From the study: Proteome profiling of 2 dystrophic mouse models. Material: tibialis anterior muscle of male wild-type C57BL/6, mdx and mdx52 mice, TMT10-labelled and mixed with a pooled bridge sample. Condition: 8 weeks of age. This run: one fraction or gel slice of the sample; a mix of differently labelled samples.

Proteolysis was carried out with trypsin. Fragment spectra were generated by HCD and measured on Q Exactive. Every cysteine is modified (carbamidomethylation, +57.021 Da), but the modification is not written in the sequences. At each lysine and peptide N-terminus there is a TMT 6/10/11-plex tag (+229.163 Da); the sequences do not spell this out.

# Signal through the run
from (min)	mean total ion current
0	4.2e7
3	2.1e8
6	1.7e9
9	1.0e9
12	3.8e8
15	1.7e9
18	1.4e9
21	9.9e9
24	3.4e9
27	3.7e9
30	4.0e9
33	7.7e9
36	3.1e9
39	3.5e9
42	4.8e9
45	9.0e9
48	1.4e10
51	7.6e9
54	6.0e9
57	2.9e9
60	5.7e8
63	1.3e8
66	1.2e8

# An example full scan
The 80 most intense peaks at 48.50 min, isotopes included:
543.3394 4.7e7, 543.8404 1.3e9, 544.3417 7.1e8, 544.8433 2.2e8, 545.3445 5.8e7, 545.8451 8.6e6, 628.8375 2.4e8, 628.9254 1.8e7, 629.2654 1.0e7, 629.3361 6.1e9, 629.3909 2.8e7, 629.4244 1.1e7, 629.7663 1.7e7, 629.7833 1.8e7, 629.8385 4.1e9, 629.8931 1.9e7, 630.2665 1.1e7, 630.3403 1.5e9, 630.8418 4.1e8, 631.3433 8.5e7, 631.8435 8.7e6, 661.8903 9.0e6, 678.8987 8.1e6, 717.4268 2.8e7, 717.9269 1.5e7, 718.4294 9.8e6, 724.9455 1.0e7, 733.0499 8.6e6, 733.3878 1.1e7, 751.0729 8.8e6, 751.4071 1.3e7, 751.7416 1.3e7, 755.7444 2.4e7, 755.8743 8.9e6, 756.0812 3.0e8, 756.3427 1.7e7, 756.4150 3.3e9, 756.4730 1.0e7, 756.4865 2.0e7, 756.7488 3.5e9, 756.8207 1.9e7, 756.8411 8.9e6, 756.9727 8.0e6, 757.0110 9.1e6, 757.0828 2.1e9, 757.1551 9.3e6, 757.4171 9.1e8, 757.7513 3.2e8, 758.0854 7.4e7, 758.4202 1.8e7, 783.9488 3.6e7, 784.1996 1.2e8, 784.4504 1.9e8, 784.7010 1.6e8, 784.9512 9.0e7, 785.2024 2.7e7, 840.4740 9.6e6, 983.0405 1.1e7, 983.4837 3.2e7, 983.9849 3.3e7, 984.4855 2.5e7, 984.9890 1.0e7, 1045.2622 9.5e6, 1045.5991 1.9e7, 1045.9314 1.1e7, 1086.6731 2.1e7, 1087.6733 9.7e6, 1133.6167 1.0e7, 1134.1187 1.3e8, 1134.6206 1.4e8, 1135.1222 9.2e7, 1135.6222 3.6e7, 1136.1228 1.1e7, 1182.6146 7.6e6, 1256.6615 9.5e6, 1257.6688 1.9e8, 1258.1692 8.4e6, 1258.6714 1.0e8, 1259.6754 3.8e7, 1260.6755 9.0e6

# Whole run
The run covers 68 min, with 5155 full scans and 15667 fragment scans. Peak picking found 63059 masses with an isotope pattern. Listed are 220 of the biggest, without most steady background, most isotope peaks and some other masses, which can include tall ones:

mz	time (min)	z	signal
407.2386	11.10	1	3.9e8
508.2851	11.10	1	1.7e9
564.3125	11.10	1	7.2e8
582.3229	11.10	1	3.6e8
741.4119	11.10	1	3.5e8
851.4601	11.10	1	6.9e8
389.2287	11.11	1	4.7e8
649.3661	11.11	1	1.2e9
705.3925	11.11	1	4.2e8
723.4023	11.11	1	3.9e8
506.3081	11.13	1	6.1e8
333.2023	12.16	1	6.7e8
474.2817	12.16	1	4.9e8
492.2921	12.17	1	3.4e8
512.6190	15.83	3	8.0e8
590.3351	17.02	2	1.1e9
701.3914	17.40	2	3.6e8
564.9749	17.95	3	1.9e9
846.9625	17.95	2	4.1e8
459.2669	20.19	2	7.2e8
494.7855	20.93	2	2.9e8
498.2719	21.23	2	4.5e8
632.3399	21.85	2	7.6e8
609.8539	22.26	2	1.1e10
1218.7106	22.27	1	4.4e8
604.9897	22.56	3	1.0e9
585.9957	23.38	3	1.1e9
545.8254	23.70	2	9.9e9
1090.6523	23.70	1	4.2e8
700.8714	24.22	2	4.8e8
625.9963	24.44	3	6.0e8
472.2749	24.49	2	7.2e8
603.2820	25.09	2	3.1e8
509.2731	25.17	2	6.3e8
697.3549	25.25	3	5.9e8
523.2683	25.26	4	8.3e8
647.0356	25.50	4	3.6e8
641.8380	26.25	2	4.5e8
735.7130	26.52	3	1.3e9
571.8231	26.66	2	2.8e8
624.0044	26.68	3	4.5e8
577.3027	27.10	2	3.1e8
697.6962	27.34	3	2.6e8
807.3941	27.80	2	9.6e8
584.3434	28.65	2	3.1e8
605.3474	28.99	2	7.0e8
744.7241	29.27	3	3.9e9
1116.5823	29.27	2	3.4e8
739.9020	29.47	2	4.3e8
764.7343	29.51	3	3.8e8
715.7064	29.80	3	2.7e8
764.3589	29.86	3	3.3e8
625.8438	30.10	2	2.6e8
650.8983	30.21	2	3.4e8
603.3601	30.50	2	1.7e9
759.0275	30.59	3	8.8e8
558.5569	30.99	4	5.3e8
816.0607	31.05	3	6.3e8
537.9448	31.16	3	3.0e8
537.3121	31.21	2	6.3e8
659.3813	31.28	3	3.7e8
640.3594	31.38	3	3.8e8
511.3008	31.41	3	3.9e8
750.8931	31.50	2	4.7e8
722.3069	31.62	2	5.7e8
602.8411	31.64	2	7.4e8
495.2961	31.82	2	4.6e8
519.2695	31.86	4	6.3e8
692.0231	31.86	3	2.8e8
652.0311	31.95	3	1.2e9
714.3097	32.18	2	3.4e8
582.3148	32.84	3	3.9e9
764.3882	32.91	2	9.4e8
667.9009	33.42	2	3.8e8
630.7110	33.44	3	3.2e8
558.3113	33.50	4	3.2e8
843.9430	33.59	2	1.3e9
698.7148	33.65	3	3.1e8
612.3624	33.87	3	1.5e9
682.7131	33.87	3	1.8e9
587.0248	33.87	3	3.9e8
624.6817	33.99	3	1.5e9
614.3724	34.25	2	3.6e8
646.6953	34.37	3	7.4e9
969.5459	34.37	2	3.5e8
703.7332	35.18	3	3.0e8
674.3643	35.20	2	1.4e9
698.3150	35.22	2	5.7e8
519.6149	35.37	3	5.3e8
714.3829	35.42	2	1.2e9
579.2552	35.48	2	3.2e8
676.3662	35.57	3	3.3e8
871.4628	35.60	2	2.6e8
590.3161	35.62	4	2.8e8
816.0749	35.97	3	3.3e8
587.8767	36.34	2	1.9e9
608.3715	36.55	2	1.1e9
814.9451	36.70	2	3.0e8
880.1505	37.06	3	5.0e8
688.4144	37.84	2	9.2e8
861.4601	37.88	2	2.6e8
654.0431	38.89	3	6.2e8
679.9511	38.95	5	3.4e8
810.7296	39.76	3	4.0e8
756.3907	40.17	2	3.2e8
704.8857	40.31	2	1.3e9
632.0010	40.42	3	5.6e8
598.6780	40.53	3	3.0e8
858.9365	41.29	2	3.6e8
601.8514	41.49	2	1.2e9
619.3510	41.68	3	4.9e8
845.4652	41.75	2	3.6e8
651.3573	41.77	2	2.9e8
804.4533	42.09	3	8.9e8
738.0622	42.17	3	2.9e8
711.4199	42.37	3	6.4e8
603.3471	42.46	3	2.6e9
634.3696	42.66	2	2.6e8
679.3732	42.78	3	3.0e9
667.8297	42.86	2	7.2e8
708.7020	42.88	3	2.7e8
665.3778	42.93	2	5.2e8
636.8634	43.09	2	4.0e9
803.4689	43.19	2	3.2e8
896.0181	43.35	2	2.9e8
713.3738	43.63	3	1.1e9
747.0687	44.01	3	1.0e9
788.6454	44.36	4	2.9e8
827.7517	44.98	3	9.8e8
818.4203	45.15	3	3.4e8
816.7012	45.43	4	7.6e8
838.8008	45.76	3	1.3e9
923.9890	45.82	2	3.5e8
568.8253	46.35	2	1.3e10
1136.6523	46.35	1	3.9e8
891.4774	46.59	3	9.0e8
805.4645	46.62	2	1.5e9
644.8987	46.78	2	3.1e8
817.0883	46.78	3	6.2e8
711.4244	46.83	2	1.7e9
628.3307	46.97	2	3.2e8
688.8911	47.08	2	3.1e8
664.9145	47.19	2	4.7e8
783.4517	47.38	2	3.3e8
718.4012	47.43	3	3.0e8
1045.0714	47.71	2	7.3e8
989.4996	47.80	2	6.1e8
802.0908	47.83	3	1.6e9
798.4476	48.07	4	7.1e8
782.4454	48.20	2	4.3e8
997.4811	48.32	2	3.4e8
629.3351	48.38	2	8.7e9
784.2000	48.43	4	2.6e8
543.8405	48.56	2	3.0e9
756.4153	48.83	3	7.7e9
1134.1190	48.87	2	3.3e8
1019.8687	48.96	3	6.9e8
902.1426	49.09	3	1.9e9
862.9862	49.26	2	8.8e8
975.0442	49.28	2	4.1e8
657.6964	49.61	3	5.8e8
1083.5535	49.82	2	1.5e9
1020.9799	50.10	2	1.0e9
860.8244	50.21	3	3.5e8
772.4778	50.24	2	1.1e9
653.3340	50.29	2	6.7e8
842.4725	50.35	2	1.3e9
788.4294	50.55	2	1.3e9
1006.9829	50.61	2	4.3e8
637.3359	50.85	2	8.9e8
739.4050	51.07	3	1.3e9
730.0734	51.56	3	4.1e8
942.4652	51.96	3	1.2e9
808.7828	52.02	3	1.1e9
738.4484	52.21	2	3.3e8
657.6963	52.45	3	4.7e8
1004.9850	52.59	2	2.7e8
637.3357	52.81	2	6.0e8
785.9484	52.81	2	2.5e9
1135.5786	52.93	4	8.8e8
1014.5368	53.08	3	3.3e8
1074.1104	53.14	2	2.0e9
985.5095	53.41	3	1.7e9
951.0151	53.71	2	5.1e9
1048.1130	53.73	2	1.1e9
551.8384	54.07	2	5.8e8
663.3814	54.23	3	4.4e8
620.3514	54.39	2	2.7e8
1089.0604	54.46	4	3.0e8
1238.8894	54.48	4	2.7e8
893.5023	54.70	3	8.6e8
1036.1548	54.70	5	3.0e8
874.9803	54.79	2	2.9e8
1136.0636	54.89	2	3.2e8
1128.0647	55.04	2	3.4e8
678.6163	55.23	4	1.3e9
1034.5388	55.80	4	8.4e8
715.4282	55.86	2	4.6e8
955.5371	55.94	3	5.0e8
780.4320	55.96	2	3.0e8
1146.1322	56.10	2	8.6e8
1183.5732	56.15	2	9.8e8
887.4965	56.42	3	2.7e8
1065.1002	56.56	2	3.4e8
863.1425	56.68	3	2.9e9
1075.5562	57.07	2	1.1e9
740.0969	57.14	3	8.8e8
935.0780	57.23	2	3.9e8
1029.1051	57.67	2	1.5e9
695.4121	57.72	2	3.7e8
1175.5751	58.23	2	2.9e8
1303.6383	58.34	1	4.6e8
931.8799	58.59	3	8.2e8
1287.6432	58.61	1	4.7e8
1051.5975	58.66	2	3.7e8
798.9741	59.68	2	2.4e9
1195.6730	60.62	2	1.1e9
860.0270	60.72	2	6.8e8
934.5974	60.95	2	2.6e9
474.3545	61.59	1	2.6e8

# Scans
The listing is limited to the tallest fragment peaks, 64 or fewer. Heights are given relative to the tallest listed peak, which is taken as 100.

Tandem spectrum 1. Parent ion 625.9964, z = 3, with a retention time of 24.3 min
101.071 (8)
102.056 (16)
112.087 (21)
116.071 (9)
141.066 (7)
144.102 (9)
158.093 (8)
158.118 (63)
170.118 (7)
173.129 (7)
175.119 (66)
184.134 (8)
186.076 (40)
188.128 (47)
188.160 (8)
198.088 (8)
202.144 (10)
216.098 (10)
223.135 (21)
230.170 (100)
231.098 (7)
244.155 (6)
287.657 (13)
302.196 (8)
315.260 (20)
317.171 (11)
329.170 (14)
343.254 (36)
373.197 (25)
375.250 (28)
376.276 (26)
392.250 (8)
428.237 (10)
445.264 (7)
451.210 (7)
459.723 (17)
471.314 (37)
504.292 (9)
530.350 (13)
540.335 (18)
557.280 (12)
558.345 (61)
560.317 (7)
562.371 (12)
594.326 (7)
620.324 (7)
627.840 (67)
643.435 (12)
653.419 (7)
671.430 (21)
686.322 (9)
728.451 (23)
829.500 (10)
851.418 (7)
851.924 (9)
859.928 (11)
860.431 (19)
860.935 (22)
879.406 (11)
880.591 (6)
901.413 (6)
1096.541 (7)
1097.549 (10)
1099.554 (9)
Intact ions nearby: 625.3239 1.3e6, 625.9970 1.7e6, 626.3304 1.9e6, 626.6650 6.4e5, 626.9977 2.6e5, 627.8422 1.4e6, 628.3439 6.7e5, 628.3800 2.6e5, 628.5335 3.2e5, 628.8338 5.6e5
Ranked matches:
1. LQSIGTENTEENRR, probability 0.99
Source protein: Fructose-bisphosphate aldolase A (Aldoa, P05064)
What each peak is:
whole tag	230.170
y1	175.119
b3	558.345
b2	471.314
b1	343.254
b5	728.451
b4	671.430
immonium R-NH3	112.087
y3 2+	223.135
a1	315.260
b3-H2O	540.335
y7 2+	459.723
immonium E	102.056
y4 2+	287.657
a3	530.350
y4-NH3	557.280
a4	643.435
y3-NH3	428.237
b6	829.500
y5-NH3	686.322
immonium Q	101.071
y1-NH3	158.093
b4-H2O	653.419
y3	445.264
p-NH3 3+	620.324
y7-NH3 2+	451.210
y7-NH3	901.413

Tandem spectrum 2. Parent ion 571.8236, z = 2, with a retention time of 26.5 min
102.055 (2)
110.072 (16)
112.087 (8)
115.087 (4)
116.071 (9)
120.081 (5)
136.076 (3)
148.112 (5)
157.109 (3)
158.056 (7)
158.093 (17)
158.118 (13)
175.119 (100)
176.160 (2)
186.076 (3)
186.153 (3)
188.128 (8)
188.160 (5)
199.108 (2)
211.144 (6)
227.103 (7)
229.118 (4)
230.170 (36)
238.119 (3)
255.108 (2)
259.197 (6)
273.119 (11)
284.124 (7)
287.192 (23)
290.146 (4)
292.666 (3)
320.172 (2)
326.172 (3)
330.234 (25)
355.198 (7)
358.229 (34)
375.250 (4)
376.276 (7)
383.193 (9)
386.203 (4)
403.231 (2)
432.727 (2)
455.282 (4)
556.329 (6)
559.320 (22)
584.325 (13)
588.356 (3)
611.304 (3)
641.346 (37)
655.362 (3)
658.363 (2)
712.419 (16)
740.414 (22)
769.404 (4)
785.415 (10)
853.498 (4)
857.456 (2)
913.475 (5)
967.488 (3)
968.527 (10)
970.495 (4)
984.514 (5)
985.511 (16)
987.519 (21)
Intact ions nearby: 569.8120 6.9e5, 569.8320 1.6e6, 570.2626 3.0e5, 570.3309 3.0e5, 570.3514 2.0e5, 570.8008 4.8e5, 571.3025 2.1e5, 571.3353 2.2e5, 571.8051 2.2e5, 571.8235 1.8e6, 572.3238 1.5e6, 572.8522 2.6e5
Ranked matches:
1. GAPEGVIDR, probability 0.99
Source protein: Sarcoplasmic/endoplasmic reticulum calcium ATPase 1 (Atp2a1, Q8R429) (or a close relative)
What each peak is:
y1	175.119
b5	641.346
whole tag	230.170
b2	358.229
a2	330.234
b1	287.192
y5	559.320
b6	740.414
y1-NH3	158.093
a6	712.419
b4	584.325
y2-NH3	273.119
b8	968.527
y7	785.415
int. PEGV	383.193
immonium R-NH3	112.087
int. PEG	284.124
int. PE	227.103
a1	259.197
a4	556.329
y3-NH3	386.203
y2	290.146
int. ID	229.118
b7	853.498
b3	455.282
y1-H2O	157.109
int. PEGVID	611.304
int. PE-CO	199.108
immonium E	102.055
y3	403.231

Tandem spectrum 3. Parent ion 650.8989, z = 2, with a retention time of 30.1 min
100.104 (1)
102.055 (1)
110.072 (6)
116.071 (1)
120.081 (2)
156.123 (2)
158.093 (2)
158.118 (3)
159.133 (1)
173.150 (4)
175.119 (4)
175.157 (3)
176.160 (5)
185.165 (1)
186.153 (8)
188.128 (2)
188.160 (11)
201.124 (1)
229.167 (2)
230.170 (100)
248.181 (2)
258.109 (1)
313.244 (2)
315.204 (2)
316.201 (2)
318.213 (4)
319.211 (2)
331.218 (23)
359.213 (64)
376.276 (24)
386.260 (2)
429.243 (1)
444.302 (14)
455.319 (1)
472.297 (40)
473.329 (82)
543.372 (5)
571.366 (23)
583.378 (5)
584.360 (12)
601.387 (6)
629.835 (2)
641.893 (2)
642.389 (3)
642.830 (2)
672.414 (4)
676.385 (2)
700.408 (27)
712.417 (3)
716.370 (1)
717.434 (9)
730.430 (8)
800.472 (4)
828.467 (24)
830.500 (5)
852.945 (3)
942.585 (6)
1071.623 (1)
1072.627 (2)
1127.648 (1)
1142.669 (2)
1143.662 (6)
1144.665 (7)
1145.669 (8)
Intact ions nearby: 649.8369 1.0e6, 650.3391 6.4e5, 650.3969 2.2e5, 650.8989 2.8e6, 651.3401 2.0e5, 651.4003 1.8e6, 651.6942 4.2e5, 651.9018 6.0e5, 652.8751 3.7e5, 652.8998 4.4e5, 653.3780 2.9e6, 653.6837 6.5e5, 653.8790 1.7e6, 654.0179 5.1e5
Ranked matches:
1. EIVEQPK, probability 0.99
Source protein: Myosin-binding protein C, fast-type (Mybpc2, Q5XKE0)
What each peak is:
whole tag	230.170
y2	473.329
b1	359.213
b2	472.297
b4	700.408
b5	828.467
y1	376.276
b3	571.366
a1	331.218
a2	444.302
y3-NH3	584.360
y4	730.430
y3	601.387
y6	942.585
y3-H2O	583.378
a3	543.372
a5	800.472
a4	672.414
y4-H2O	712.417
p-NH3 2+	642.389
p-H2O 2+	641.893
immonium E	102.055
y2-H2O	455.319
int. EQ	258.109

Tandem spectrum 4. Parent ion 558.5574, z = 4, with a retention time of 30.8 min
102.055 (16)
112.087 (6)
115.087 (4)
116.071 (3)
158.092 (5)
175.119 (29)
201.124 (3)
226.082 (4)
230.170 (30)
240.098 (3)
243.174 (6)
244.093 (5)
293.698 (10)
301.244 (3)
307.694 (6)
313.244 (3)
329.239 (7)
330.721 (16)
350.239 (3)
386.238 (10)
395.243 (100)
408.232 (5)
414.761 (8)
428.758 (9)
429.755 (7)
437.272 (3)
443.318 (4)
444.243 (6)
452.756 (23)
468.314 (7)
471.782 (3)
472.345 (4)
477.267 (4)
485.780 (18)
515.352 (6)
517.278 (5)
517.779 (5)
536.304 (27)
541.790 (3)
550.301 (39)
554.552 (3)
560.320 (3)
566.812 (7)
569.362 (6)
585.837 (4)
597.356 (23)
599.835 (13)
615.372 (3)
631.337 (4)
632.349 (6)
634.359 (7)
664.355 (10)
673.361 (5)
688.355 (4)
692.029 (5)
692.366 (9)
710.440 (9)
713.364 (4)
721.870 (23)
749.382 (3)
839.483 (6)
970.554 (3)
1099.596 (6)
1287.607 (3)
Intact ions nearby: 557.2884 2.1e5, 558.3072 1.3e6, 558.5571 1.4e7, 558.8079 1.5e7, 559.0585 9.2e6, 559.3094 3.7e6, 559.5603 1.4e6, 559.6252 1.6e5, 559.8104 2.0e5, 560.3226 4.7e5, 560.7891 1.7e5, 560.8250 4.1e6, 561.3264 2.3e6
Ranked matches:
1. VRELENEVEN(+0.98)EQKR, probability 0.99
Source protein: Myosin-4 (Myh4, Q5SX39)
What each peak is:
y4 2+	395.243
b7 2+	550.301
whole tag	230.170
y1	175.119
b3-NH3	597.356
y5 2+	452.756
b10 2+	721.870
b6 2+	485.780
y3 2+	330.721
immonium E	102.055
b8 2+	599.835
y4-H2O 2+	386.238
b9 2+	664.355
b5 2+	428.758
b4-NH3	710.440
b2-NH3	468.314
y7 2+	566.812
b1	329.239
b5-NH3	839.483
b3 2+	307.694
b7	1099.596
y2-NH3	515.352
b2 2+	243.174
y5-NH3 2+	444.243
immonium R-NH3	112.087
int. EN	244.093
y6 2+ 13C	517.779
y6 2+	517.278
y1-NH3	158.092
y9 2+	688.355
y8 2+	631.337
int. EN-H2O	226.082
b10-NH3 2+	713.364
b6-NH3 2+	477.267
a1	301.244
b7-NH3 2+	541.790
b6	970.554

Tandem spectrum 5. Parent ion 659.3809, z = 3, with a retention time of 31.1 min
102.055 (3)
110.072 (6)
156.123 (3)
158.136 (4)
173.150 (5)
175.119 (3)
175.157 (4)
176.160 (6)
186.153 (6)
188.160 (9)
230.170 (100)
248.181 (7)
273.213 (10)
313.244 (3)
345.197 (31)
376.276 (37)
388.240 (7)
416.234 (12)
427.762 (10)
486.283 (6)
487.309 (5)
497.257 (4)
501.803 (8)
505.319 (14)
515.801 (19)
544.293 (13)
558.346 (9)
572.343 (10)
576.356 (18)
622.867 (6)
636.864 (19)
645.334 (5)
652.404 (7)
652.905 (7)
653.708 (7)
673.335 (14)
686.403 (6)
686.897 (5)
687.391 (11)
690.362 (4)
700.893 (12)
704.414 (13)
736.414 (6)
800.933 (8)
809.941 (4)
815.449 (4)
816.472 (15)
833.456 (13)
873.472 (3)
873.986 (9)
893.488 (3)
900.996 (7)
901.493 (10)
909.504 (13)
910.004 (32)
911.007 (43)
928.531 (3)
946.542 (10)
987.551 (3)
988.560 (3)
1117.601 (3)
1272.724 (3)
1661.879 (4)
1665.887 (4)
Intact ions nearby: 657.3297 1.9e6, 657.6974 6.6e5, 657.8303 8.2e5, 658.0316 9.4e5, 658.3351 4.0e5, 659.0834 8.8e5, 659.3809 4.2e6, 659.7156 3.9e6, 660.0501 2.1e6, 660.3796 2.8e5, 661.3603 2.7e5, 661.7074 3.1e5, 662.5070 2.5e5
Ranked matches:
1. DAQEKLEQAEK, probability 0.99
Source protein: Tropomyosin beta chain (Tpm2, P58774)
What each peak is:
whole tag	230.170
y1	376.276
b1	345.197
b7 2+	636.864
b5 2+	515.801
y3	576.356
y10 2+	816.472
y2	505.319
b4	673.335
y4	704.414
b3	544.293
y5	833.456
b8 2+	700.893
b2	416.234
y4-NH3	687.391
y6	946.542
b6 2+	572.343
y3-H2O	558.346
b10 2+	800.933
y7 2+ 13C	652.905
p-NH3 3+	653.708
y7 2+	652.404
a2	388.240
b9 2+	736.414
y4-H2O	686.403
y2-H2O	487.309
y5-H2O	815.449
y6-H2O	928.531
immonium E	102.055
b7	1272.724

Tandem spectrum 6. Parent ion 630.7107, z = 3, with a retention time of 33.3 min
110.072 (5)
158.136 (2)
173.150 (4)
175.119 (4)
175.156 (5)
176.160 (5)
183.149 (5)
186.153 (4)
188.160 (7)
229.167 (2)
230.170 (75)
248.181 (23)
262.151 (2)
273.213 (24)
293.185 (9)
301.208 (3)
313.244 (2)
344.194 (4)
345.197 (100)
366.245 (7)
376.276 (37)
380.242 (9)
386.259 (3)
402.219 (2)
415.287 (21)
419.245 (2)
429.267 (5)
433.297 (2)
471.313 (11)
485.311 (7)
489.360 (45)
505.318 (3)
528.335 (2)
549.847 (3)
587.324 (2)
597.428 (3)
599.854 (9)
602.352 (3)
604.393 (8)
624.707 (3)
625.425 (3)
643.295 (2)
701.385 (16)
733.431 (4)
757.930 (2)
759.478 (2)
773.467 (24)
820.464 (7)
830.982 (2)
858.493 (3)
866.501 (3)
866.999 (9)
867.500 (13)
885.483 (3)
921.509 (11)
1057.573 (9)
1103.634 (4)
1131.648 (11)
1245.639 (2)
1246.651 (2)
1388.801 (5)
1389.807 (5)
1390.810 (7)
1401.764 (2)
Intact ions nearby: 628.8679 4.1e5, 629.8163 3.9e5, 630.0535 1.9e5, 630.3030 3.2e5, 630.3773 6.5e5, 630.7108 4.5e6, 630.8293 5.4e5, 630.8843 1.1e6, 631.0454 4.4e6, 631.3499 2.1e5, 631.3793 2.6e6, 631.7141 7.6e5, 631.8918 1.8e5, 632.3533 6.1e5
Ranked matches:
1. N(+0.98)GKPITSEDIK, probability 0.99
Source protein: ATP-dependent 6-phosphofructokinase, muscle type (Pfkm, P47857)
What each peak is:
b1	345.197
whole tag	230.170
y2	489.360
y1	376.276
y10 2+	773.467
int. GK	415.287
b9 2+	701.385
y6	921.509
y8	1131.648
b3 2+	380.242
y3	604.393
b5 2+	485.311
y5	820.464
y4	733.431
int. GKPI	625.425
p-H2O 3+	624.707
b10 2+	757.930
int. PITSED	643.295
b3	759.478
b2	402.219
b9	1401.764

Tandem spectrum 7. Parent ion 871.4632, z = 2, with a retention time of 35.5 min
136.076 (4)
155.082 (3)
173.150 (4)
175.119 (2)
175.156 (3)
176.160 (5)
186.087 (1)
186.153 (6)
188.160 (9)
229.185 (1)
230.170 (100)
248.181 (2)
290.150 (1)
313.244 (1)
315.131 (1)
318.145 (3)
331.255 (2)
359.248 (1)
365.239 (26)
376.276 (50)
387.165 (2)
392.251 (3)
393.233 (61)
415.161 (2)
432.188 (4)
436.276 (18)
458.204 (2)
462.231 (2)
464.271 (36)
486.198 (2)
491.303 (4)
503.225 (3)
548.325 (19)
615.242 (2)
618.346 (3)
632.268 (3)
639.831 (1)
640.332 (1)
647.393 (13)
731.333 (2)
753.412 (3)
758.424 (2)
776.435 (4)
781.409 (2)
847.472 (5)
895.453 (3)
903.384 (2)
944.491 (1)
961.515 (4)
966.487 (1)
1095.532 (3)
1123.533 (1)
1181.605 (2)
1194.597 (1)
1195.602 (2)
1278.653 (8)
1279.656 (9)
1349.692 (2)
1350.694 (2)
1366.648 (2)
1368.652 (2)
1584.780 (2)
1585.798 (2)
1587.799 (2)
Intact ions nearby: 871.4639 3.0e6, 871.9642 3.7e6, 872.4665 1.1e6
Ranked matches:
1. YAPGYNAEVGDK, probability 0.99
Source protein: NADH dehydrogenase [ubiquinone] 1 alpha subcomplex subunit 10, mitochondrial (Ndufa10, Q99LC3)
What each peak is:
whole tag	230.170
b1	393.233
y1	376.276
b2	464.271
a1	365.239
y3	548.325
a2	436.276
y4	647.393
y10 13C	1279.656
y10	1278.653
y6	847.472
immonium Y	136.076
y7	961.515
int. PGYN	432.188
y5	776.435
y2	491.303
a5	753.412
b4	618.346
b6	895.453
int. PG	155.082
b8	1095.532
int. PGYNA	503.225
int. PGYNAE	632.268
int. PGY	318.145
b5	781.409
y11 13C	1350.694
y11	1349.692
b11	1366.648
y5-H2O	758.424
b9 13C	1195.602
y9	1181.605
b9	1194.597
y1-NH3	359.248
b7	966.487
int. NAE	315.131
y10 2+ 13C	640.332
y7-NH3	944.491
int. NA	186.087
y10 2+	639.831

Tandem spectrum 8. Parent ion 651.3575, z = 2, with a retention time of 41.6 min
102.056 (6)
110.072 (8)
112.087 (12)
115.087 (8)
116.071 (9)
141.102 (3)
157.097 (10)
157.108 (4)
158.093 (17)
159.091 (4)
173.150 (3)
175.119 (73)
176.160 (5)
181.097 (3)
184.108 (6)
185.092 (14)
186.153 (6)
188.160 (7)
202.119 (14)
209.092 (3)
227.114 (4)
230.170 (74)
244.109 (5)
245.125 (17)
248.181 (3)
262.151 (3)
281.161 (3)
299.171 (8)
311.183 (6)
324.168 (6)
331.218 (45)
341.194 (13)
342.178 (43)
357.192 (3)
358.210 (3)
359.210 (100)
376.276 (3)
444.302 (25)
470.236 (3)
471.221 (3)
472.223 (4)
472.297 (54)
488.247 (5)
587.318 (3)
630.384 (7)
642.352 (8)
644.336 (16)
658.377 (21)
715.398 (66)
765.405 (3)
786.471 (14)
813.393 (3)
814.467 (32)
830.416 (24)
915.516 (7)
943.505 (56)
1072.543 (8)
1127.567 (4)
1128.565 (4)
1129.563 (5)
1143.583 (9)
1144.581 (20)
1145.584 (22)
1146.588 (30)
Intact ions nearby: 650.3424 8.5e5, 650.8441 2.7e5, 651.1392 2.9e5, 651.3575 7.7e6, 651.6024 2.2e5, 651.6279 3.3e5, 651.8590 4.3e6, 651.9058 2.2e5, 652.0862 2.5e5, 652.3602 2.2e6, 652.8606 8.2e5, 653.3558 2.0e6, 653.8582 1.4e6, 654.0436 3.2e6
Ranked matches:
1. EIWGVEPSR, probability 0.99
Source protein: Glycogen phosphorylase, muscle form (Pygm, Q9WUB3)
What each peak is:
b1	359.210
whole tag	230.170
y1	175.119
b4	715.398
b6	943.505
b2	472.297
a1	331.218
y3-NH3	342.178
b5	814.467
a2	444.302
y7	830.416
b3	658.377
y2-NH3	245.125
y1-NH3	158.093
y6	644.336
int. PS	185.092
a5	786.471
y3-H2O	341.194
immonium R-NH3	112.087
int. GV	157.097
p-H2O 2+	642.352
a3	630.384
a6	915.516
immonium E	102.056
y4	488.247
int. WG	244.109
immonium W	159.091
int. WGVE	472.223
y1-H2O	157.108
y2	262.151
int. IWG	357.192
y7-NH3	813.393
y4-NH3	471.221
y4-H2O	470.236
y5	587.318

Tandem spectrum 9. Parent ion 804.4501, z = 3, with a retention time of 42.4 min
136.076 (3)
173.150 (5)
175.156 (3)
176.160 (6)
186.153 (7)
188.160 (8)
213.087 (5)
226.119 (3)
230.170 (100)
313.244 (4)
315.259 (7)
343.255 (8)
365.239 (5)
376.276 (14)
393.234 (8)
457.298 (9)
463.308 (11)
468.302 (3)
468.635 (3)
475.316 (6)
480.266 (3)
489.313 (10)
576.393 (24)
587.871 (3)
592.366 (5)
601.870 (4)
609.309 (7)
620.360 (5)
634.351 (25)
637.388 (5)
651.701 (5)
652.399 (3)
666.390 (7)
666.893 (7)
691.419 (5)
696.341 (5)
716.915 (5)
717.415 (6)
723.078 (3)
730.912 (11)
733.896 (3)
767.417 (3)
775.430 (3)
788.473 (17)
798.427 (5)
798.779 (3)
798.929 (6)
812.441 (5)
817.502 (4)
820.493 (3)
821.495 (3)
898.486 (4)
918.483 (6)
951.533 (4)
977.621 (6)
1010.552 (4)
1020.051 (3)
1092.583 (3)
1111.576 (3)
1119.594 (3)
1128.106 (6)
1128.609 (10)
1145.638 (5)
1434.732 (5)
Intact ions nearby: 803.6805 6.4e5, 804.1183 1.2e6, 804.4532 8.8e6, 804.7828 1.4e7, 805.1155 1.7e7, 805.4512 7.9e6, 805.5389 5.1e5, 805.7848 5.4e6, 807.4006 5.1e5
Ranked matches:
1. LNYKPQEEYPDLSK, probability 0.99
Source protein: Creatine kinase M-type (Ckm, P07310)
What each peak is:
whole tag	230.170
y3	576.393
y5	788.473
y1	376.276
b8 2+	730.912
y2	463.308
b4 2+	489.313
b2	457.298
b1	343.255
b7 2+ 13C	666.893
a1	315.259
b7 2+	666.390
b11 2+	918.483
b4	977.621
b9 2+	812.441
y10	1434.732
a3	592.366
b3	620.360
y4	691.419
b6 2+	601.870
y6	951.533
p-NH3 3+	798.779
immonium Y	136.076

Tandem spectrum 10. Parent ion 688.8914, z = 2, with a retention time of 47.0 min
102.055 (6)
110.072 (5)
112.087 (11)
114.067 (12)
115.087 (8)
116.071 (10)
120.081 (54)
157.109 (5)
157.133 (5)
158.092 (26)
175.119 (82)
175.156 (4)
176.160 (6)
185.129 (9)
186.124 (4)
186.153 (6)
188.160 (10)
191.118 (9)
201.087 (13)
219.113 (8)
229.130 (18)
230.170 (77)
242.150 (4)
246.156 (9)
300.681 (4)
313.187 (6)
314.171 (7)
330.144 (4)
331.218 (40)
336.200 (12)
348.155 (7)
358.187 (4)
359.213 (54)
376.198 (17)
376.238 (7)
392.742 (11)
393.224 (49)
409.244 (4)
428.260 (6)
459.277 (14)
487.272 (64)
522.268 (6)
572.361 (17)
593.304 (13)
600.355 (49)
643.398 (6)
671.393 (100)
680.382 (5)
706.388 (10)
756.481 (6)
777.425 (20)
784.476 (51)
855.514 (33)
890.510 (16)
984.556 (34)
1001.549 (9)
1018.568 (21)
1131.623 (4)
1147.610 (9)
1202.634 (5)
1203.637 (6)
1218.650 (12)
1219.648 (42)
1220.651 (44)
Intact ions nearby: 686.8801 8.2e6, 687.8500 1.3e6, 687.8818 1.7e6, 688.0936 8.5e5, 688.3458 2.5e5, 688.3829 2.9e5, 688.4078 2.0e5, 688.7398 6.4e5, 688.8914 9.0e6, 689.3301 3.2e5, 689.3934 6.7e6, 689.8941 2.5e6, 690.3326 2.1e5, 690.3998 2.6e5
Ranked matches:
1. EQLAIAEFAR, probability 0.99
Source protein: T-complex protein 1 subunit alpha (Tcp1, P11983)
What each peak is:
b4	671.393
y1	175.119
whole tag	230.170
b2	487.272
immonium F	120.081
b1	359.213
b5	784.476
y3	393.224
b3	600.355
a1	331.218
b7	984.556
b6	855.514
y1-NH3	158.092
y9	1018.568
y7	777.425
y2-NH3	229.130
a3	572.361
y3-NH3	376.198
y8	890.510
a2	459.277
int. AE	201.087
y5	593.304
immonium R-NH3	112.087
y6	706.388
int. LA	185.129
int. FA-CO	191.118
y2	246.156
y9-NH3	1001.549
int. FA	219.113
int. AEF	348.155
int. IAE	314.171
a5	756.481
immonium E	102.055
int. QLA	313.187
a4	643.398
y4	522.268
y1-H2O	157.109
p-NH3 2+	680.382
int. LA-CO	157.133
int. AEF-H2O	330.144
b8	1131.623
int. QL	242.150

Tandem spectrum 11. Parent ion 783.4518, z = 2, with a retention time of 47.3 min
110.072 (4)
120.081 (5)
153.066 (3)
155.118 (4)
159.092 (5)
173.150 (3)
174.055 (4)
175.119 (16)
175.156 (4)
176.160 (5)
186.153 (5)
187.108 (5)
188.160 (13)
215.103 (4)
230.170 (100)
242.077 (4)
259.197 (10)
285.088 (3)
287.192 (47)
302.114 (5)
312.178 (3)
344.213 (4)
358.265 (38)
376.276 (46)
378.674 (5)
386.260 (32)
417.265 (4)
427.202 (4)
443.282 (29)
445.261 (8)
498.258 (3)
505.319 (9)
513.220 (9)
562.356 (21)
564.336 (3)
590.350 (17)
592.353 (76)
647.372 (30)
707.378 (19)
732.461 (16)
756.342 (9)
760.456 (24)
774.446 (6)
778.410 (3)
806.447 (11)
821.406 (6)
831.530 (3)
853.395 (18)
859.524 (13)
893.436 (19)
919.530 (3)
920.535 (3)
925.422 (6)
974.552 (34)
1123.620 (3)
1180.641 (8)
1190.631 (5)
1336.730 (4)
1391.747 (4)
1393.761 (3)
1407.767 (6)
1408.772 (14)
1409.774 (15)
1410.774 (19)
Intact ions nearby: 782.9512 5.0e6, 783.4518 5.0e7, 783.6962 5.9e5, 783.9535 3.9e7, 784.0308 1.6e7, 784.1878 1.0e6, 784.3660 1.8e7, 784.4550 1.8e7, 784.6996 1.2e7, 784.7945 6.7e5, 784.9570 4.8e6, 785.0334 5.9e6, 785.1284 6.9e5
Ranked matches:
1. GVGFGLVDSEK, probability 0.99
Source protein: Calsequestrin-1 (Casq1, O09165)
What each peak is:
whole tag	230.170
y3	592.353
b1	287.192
y1	376.276
a2	358.265
b8	974.552
b2	386.260
b5	647.372
b3	443.282
b6	760.456
a4	562.356
y4	707.378
b4	590.350
a6	732.461
b7	859.524
y5	806.447
a1	259.197
y2	505.319
y9	1180.641
p-H2O 2+	774.446
b10	1190.631
int. VD-CO	187.108
immonium F	120.081
int. VD	215.103
y6 13C	920.535
y8	1123.620
y6	919.530
a7	831.530

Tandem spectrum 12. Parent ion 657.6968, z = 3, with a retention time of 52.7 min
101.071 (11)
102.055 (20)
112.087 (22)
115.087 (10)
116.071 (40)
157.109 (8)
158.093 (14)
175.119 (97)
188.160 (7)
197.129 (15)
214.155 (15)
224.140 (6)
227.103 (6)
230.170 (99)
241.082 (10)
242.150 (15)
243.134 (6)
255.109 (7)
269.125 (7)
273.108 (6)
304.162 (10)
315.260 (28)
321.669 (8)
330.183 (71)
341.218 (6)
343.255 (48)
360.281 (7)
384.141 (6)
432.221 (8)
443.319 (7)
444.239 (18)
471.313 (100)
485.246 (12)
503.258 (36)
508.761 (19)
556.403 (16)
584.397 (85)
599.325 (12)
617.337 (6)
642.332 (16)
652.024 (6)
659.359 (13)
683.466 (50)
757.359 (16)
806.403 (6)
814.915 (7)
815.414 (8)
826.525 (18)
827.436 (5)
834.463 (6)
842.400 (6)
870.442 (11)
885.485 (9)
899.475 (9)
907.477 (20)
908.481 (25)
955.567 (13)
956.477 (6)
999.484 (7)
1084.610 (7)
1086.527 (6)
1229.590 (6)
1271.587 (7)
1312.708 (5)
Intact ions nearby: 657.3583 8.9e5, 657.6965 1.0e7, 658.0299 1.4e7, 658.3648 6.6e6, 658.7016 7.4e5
Ranked matches:
1. IQLVE(+14.02)EELDRAQER, probability 0.85
Source protein: Tropomyosin alpha-1 chain (Tpm1, P58771) (or a close relative)
What each peak is:
b2	471.313
whole tag	230.170
y1	175.119
b3	584.397
y5 2+	330.183
b4	683.466
b1	343.255
y4	503.258
a1	315.260
immonium R-NH3	112.087
immonium E	102.055
y8 2+	508.761
y7 2+	444.239
b5	826.525
y6-NH3	757.359
a3	556.403
y5-NH3	642.332
int. QL	242.150
int. QL-CO	214.155
y1-NH3	158.093
b6	955.567
y5	659.359
y4-H2O	485.246
y7-NH3	870.442
immonium Q	101.071
y2	304.162
y13 2+ 13C	815.414
y3	432.221
y1-H2O	157.109
y5-NH3 2+	321.669
y10-NH3	1271.587
y8-NH3	999.484
y13 2+	814.915
b7	1084.610
a2	443.319
int. VE(+14.02)	243.134
int. QLV	341.218
int. E(+14.02)E	273.108
p-NH3 3+	652.024
b12 2+	834.463
y13-NH3 2+	806.403

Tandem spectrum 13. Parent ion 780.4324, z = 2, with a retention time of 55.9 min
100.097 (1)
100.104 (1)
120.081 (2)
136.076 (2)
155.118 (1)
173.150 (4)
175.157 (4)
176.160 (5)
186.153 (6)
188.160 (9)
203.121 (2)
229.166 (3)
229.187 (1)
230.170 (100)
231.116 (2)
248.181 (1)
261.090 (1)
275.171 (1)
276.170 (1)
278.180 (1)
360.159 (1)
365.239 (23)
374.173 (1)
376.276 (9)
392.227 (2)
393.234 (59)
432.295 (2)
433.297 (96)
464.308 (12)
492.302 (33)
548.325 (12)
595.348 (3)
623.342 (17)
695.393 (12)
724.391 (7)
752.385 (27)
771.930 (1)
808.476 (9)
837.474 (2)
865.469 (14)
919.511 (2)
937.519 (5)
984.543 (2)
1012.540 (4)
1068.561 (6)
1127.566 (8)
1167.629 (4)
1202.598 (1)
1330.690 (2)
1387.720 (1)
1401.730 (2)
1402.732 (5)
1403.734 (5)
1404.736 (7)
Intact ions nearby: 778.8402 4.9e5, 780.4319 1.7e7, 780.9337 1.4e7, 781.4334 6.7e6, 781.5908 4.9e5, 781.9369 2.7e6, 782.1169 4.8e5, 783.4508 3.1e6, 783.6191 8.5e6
Ranked matches:
1. YVMELFDGK, probability 0.99
Source protein: Myomesin-1 (Myom1, Q62234)
What each peak is:
whole tag	230.170
y2	433.297
b1	393.234
b2	492.302
b4	752.385
a1	365.239
b3	623.342
b5	865.469
a2	464.308
y3	548.325
y4	695.393
y1	376.276
y5	808.476
b7	1127.566
a4	724.391
y7	1068.561
y6	937.519
y8	1167.629
b6	1012.540
a3	595.348
immonium Y	136.076
a5	837.474
int. VM-CO	203.121
immonium F	120.081
y6-H2O	919.511
a6	984.543
int. VM	231.116
int. MEL	374.173
int. VME	360.159
int. ME	261.090

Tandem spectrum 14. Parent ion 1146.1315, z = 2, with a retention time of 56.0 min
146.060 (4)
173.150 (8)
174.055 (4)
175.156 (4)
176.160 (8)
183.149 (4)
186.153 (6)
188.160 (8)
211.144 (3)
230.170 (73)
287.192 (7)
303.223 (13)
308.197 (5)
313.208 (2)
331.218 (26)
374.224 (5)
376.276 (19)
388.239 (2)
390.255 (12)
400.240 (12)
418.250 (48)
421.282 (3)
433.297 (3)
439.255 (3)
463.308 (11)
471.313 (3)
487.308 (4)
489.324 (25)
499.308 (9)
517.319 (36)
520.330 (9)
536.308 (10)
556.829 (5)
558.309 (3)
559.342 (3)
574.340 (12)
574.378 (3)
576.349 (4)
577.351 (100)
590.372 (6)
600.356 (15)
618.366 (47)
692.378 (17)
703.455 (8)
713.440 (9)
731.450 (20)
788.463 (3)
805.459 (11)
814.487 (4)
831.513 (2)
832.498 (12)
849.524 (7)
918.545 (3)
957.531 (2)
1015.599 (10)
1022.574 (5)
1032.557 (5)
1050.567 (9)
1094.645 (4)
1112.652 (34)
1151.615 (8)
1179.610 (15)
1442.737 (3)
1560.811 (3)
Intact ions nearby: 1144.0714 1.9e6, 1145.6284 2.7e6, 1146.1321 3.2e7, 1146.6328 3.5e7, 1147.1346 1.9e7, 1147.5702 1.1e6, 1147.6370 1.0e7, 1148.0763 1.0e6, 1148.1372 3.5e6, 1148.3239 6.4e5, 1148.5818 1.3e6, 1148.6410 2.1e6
Ranked matches:
1. TSVTLTW(+31.99)EPPLLDGGSK, probability 0.90
Source protein: Titin (Ttn, A2ASS6)
What each peak is:
y4	577.351
whole tag	230.170
b2	418.250
b4	618.366
b3	517.319
y9	1112.652
b1	331.218
a3	489.324
b5	731.450
y1	376.276
y5	692.378
b4-H2O	600.356
b8	1179.610
a1	303.223
a2	390.255
b2-H2O	400.240
b6	832.498
y2	463.308
y6	805.459
int. PPLLD	536.308
y8	1015.599
b5-H2O	713.440
b3-H2O	499.308
y3	520.330
b7	1050.567
a5	703.455
a8	1151.615
a4	590.372
b7-H2O	1032.557
y9 2+	556.829
a7	1022.574
int. PPL	308.197
y9-H2O	1094.645
b6-H2O	814.487
int. PL-CO	183.149
int. PL	211.144
y7	918.545
int. PPLL	421.282
y11-NH3	1442.737
y4-H2O	559.342
y12	1560.811
int. PLLD	439.255

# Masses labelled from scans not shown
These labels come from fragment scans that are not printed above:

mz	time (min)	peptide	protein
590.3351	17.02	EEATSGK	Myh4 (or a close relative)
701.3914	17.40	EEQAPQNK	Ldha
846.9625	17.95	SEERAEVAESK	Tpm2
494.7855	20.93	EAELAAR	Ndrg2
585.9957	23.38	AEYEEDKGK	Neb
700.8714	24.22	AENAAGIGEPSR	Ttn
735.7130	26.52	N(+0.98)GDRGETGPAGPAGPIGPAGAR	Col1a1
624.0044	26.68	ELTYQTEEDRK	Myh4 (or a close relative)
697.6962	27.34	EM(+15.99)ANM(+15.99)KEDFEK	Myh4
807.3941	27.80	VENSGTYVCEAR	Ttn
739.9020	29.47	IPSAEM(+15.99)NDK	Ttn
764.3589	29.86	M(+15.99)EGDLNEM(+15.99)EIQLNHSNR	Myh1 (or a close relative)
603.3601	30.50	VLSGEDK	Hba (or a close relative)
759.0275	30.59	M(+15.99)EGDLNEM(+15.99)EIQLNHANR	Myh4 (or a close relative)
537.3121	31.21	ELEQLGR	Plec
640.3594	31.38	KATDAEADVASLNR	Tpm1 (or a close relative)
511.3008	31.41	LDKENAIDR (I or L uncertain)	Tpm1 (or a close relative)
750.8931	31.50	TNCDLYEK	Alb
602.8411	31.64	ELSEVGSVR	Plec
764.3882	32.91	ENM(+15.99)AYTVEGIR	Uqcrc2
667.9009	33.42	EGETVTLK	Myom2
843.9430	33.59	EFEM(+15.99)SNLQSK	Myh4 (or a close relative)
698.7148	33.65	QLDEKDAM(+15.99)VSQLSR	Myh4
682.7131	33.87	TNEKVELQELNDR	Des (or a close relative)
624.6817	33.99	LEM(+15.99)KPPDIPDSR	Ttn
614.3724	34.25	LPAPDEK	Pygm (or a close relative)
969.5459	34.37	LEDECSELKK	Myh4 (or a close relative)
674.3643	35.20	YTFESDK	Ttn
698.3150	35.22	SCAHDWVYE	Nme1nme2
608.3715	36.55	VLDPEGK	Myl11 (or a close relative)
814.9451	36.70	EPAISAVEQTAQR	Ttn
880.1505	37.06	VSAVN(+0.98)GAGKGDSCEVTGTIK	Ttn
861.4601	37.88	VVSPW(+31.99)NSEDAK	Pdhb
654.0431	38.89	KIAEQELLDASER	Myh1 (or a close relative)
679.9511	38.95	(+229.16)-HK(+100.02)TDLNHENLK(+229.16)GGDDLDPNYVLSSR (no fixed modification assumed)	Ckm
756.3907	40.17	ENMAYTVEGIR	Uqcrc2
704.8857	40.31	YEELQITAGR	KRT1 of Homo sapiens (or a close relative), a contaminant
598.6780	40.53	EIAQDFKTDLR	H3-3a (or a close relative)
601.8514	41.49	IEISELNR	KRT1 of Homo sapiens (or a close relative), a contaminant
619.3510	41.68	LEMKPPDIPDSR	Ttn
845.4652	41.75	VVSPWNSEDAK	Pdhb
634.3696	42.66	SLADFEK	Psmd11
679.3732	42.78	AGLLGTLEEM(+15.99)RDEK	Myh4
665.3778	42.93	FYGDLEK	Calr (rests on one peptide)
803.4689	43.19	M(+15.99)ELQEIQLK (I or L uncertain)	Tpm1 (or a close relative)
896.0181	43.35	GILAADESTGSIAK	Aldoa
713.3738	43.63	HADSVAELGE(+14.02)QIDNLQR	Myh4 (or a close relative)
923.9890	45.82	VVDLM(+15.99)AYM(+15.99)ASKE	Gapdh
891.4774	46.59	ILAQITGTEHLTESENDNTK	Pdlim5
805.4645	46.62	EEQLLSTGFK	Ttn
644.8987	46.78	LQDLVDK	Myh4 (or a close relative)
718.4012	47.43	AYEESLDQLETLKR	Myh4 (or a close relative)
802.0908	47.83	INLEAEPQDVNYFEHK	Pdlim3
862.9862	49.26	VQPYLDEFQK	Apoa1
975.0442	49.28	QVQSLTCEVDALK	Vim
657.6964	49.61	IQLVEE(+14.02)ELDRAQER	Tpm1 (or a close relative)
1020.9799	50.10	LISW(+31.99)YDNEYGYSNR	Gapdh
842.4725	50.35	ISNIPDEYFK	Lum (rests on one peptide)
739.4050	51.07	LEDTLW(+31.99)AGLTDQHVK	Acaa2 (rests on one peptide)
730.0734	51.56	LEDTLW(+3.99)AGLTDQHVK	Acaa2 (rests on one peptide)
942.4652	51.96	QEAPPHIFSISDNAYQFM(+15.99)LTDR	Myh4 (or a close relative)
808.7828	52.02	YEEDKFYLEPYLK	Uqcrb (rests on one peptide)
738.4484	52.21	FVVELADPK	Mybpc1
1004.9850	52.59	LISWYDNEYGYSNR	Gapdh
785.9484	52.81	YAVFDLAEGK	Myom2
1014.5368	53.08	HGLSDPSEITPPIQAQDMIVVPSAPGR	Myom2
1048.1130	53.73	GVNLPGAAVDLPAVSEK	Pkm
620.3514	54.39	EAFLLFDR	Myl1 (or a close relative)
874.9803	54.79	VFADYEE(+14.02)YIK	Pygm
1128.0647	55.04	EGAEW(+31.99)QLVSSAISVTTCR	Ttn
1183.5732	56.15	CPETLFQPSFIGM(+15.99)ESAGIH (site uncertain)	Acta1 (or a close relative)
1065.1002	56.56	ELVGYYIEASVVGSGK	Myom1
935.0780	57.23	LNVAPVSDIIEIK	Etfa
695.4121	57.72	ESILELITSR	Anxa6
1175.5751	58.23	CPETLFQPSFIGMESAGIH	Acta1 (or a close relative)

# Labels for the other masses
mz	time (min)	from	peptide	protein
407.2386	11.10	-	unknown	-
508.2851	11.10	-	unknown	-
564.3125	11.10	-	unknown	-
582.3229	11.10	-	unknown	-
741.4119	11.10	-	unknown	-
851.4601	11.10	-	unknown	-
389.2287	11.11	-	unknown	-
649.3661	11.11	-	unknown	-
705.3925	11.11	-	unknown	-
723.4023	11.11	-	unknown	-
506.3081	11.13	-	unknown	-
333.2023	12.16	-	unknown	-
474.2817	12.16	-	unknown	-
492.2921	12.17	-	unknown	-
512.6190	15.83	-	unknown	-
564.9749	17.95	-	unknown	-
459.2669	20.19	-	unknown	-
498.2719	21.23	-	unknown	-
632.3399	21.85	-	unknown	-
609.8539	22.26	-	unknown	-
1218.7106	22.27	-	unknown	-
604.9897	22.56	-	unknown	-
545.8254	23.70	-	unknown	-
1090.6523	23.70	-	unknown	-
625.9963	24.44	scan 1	LQSIGTENTEENRR	Aldoa
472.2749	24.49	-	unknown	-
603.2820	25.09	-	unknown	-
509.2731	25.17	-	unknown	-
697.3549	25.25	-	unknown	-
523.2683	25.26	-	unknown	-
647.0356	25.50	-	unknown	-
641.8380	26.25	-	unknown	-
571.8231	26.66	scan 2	GAPEGVIDR	Atp2a1 (or a close relative)
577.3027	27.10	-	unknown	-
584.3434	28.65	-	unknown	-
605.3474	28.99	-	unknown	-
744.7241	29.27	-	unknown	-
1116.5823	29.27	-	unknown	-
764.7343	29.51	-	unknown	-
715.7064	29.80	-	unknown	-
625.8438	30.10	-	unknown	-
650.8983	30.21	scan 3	EIVEQPK	Mybpc2
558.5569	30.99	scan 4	VRELENEVEN(+0.98)EQKR	Myh4
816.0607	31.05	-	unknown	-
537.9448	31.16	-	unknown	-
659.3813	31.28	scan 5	DAQEKLEQAEK	Tpm2
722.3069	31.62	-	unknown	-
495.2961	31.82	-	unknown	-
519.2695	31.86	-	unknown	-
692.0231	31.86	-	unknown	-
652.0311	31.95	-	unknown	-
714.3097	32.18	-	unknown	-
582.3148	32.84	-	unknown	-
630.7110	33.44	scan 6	N(+0.98)GKPITSEDIK	Pfkm
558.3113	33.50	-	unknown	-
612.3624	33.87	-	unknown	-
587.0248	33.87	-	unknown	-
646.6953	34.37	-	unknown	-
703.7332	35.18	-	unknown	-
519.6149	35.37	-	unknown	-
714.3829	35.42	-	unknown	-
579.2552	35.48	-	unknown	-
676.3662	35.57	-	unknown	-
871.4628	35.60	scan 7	YAPGYNAEVGDK	Ndufa10
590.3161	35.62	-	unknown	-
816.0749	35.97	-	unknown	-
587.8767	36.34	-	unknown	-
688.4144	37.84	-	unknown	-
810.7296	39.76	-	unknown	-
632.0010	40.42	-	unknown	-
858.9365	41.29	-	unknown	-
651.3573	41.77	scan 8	EIWGVEPSR	Pygm
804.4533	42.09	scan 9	LNYKPQEEYPDLSK	Ckm
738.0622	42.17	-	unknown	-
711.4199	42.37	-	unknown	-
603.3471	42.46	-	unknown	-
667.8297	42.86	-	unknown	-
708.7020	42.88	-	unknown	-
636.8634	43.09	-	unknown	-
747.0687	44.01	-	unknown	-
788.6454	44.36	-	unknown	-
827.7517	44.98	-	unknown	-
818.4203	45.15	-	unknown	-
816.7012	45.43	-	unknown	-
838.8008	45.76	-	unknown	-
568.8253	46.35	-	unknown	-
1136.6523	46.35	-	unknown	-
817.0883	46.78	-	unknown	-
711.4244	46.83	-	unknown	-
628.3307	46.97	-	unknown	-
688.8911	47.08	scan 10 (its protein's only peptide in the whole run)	EQLAIAEFAR	Tcp1 (rests on one peptide)
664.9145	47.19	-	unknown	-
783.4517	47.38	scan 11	GVGFGLVDSEK	Casq1
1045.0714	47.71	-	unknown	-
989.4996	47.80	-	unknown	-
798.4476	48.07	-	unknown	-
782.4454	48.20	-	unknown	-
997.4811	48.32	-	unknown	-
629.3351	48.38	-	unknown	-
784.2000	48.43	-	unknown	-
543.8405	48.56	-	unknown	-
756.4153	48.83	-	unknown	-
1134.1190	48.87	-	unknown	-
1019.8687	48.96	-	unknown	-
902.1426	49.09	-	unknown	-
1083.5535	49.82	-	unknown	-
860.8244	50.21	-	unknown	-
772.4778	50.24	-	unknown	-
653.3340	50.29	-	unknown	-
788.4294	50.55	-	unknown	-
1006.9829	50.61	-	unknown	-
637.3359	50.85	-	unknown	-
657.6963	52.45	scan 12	IQLVE(+14.02)EELDRAQER	Tpm1 (or a close relative)
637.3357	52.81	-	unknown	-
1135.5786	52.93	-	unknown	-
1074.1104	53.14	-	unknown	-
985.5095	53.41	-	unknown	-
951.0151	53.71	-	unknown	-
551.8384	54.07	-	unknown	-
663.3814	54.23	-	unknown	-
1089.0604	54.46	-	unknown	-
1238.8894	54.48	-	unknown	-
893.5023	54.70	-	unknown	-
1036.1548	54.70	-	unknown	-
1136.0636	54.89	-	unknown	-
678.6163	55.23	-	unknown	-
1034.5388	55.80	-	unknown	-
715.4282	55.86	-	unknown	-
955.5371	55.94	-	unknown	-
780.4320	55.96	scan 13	YVMELFDGK	Myom1
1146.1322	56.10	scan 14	TSVTLTW(+31.99)EPPLLDGGSK	Ttn
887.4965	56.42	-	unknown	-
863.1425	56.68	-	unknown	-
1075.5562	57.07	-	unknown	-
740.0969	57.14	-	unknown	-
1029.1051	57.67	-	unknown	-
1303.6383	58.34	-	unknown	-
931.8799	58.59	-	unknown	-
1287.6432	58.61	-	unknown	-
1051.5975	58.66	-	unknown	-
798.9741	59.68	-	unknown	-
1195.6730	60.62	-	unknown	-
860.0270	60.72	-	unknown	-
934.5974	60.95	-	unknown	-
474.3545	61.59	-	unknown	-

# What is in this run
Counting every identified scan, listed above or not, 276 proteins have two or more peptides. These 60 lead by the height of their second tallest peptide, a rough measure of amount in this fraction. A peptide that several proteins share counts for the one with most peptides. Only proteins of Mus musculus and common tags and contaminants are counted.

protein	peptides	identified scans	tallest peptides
Myosin-4 (Myh4, Q5SX39)	97	208	3.0e9 3.0e9 1.3e9
Titin (Ttn, A2ASS6)	179	243	1.5e9 1.5e9 1.4e9
Keratin, type II cytoskeletal 1 (KRT1, P04264, Homo sapiens), a common contaminant	5	6	1.3e9 1.2e9 5.7e6
Creatine kinase M-type (Ckm, P07310)	7	26	2.5e9 8.9e8 3.4e8
Plectin (Plec, Q9QXS1)	18	22	7.4e8 6.3e8 2.0e8
Tropomyosin alpha-1 chain (Tpm1, P58771)	28	48	5.8e8 3.9e8 3.8e8
Myomesin 2 (Myom2, Q14BI5)	13	22	2.5e9 3.8e8 3.3e8
Tropomyosin beta chain (Tpm2, P58774)	12	23	4.1e8 3.7e8 1.8e8
Annexin A6 (Anxa6, P14824)	7	9	1.3e9 3.7e8 4.4e7
Glyceraldehyde-3-phosphate dehydrogenase (Gapdh, P16858)	4	17	1.0e9 3.5e8 6.2e7
Myomesin-1 (Myom1, Q62234)	18	28	1.1e9 3.4e8 2.1e8
Myosin-1 (Myh1, Q5SX40)	28	52	6.2e8 3.3e8 2.2e8
Glycogen phosphorylase, muscle form (Pygm, Q9WUB3)	18	35	3.6e8 2.9e8 2.9e8
Fructose-bisphosphate aldolase A (Aldoa, P05064)	9	15	6.0e8 2.9e8 5.3e7
Myosin light chain 1/3, skeletal muscle isoform (Myl1, P05977)	11	19	3.7e8 2.7e8 1.4e8
Obscurin (Obscn, A2AAJ9)	17	21	2.6e8 2.6e8 7.2e7
Nebulin (Neb, A0A571BF58)	61	71	1.1e9 2.5e8 1.0e8
Albumin (Alb, P07724)	8	13	4.7e8 2.5e8 1.2e8
Malate dehydrogenase, mitochondrial (Mdh2, P08249)	5	6	2.3e8 2.2e8 2.1e7
Calumenin (Calu, O35887)	2	4	2.4e8 2.0e8
Actin, alpha skeletal muscle (Acta1, P68134)	11	21	9.8e8 1.9e8 1.9e8
Parvalbumin alpha (Pvalb, P32848)	5	13	1.1e9 1.8e8 2.9e7
Protein NipSnap homolog 2 (Nipsnap2, O55126)	3	9	2.0e8 1.7e8 2.1e6
Sarcoplasmic/endoplasmic reticulum calcium ATPase 1 (Atp2a1, Q8R429)	15	33	2.8e8 1.3e8 1.1e8
Cytochrome c oxidase subunit 5A, mitochondrial (Cox5a, P12787)	2	5	2.1e8 1.3e8
Myosin regulatory light chain 11 (Myl11, P97457)	13	24	1.1e9 1.2e8 4.4e7
Pyruvate kinase PKM (Pkm, P52480)	9	11	1.1e9 1.1e8 3.7e7
Phosphoglucomutase-1 (Pgm1, Q9D0F9)	6	9	2.6e8 9.0e7 3.7e7
Desmin (Des, P31001)	11	17	1.8e9 8.9e7 3.3e7
Heat shock cognate 71 kDa protein (Hspa8, P63017)	8	9	2.4e8 8.3e7 8.2e7
Cytoplasmic dynein 1 heavy chain 1 (Dync1h1, Q9JHU4)	4	5	8.8e7 5.9e7 1.7e7
Kinectin (Ktn1, Q61595)	3	4	7.5e7 5.9e7 2.8e6
NADH dehydrogenase [ubiquinone] 1 alpha subcomplex subunit 10, mitochondrial (Ndufa10, Q99LC3)	3	3	2.6e8 5.9e7 1.5e7
Myosin-binding protein C, slow-type (Mybpc1, Q6P6L5)	10	10	3.3e8 5.7e7 1.4e7
Cardiomyopathy-associated protein 5 (Cmya5, E9QLJ0)	4	5	9.8e7 5.7e7 3.5e7
Vigilin (Hdlbp, Q8VDJ3)	3	3	1.2e8 5.5e7 2.3e7
Calsequestrin-1 (Casq1, O09165)	6	6	3.3e8 5.4e7 1.2e7
Troponin T, fast skeletal muscle (Tnnt3, Q9QZ47)	8	9	1.3e8 4.8e7 2.2e7
AHNAK nucleoprotein (Ahnak, E9Q616)	7	8	2.4e8 4.8e7 1.2e7
L-lactate dehydrogenase A chain (Ldha, P06151)	6	9	3.6e8 4.7e7 3.3e7
Programmed cell death 6-interacting protein (Pdcd6ip, Q9WU78)	3	3	4.8e7 4.5e7 3.1e7
Nexilin (Nexn, Q7TPW1)	3	4	4.5e7 4.3e7 5.8e6
Trifunctional enzyme subunit alpha, mitochondrial (Hadha, Q8BMS1)	4	8	1.2e8 3.9e7 1.4e7
LIM domain-binding protein 3 (Ldb3, Q9JKS4)	5	6	6.7e7 3.7e7 1.4e7
Major vault protein (Mvp, Q9EQK5)	2	3	4.1e7 3.6e7
Beta-enolase (Eno3, P21550)	10	14	4.5e7 3.5e7 3.0e7
Troponin C, skeletal muscle (Tnnc2, P20801)	6	9	4.9e7 3.4e7 1.3e7
Myosin-binding protein H (Mybph, P70402)	3	4	8.2e7 3.4e7 2.0e7
Synemin (Synm, Q70IV5)	5	5	4.7e7 3.3e7 1.2e7
Apolipoprotein A-I (Apoa1, Q00623)	2	4	8.8e8 3.2e7
Alpha-actinin-3 (Actn3, O88990)	17	19	6.4e7 3.1e7 2.1e7
Fibrillin-1 (Fbn1, Q61554)	5	7	5.2e7 3.1e7 1.8e7
Glucose-6-phosphate isomerase (Gpi, P06745)	5	9	8.7e7 2.9e7 7.1e6
Transforming, acidic coiled-coil containing protein 2 (Tacc2, E9Q8T1)	4	4	3.5e7 2.7e7 8.0e6
Gelsolin (Gsn, P13020)	3	4	5.8e7 2.7e7 6.4e6
Transketolase (Tkt, P40142)	2	3	7.3e7 2.6e7
Ryanodine receptor 1 (Ryr1, E9PZQ0)	6	8	3.1e7 2.5e7 8.1e6
N-acetyltaurine hydrolase (Pter, Q60866)	3	3	3.0e7 2.5e7 1.7e7
Cytochrome c oxidase subunit 2 (Mtco2, P00405)	2	3	3.1e7 2.5e7
Laminin subunit alpha-2 (Lama2, Q60675)	4	7	4.1e7 2.4e7 6.0e6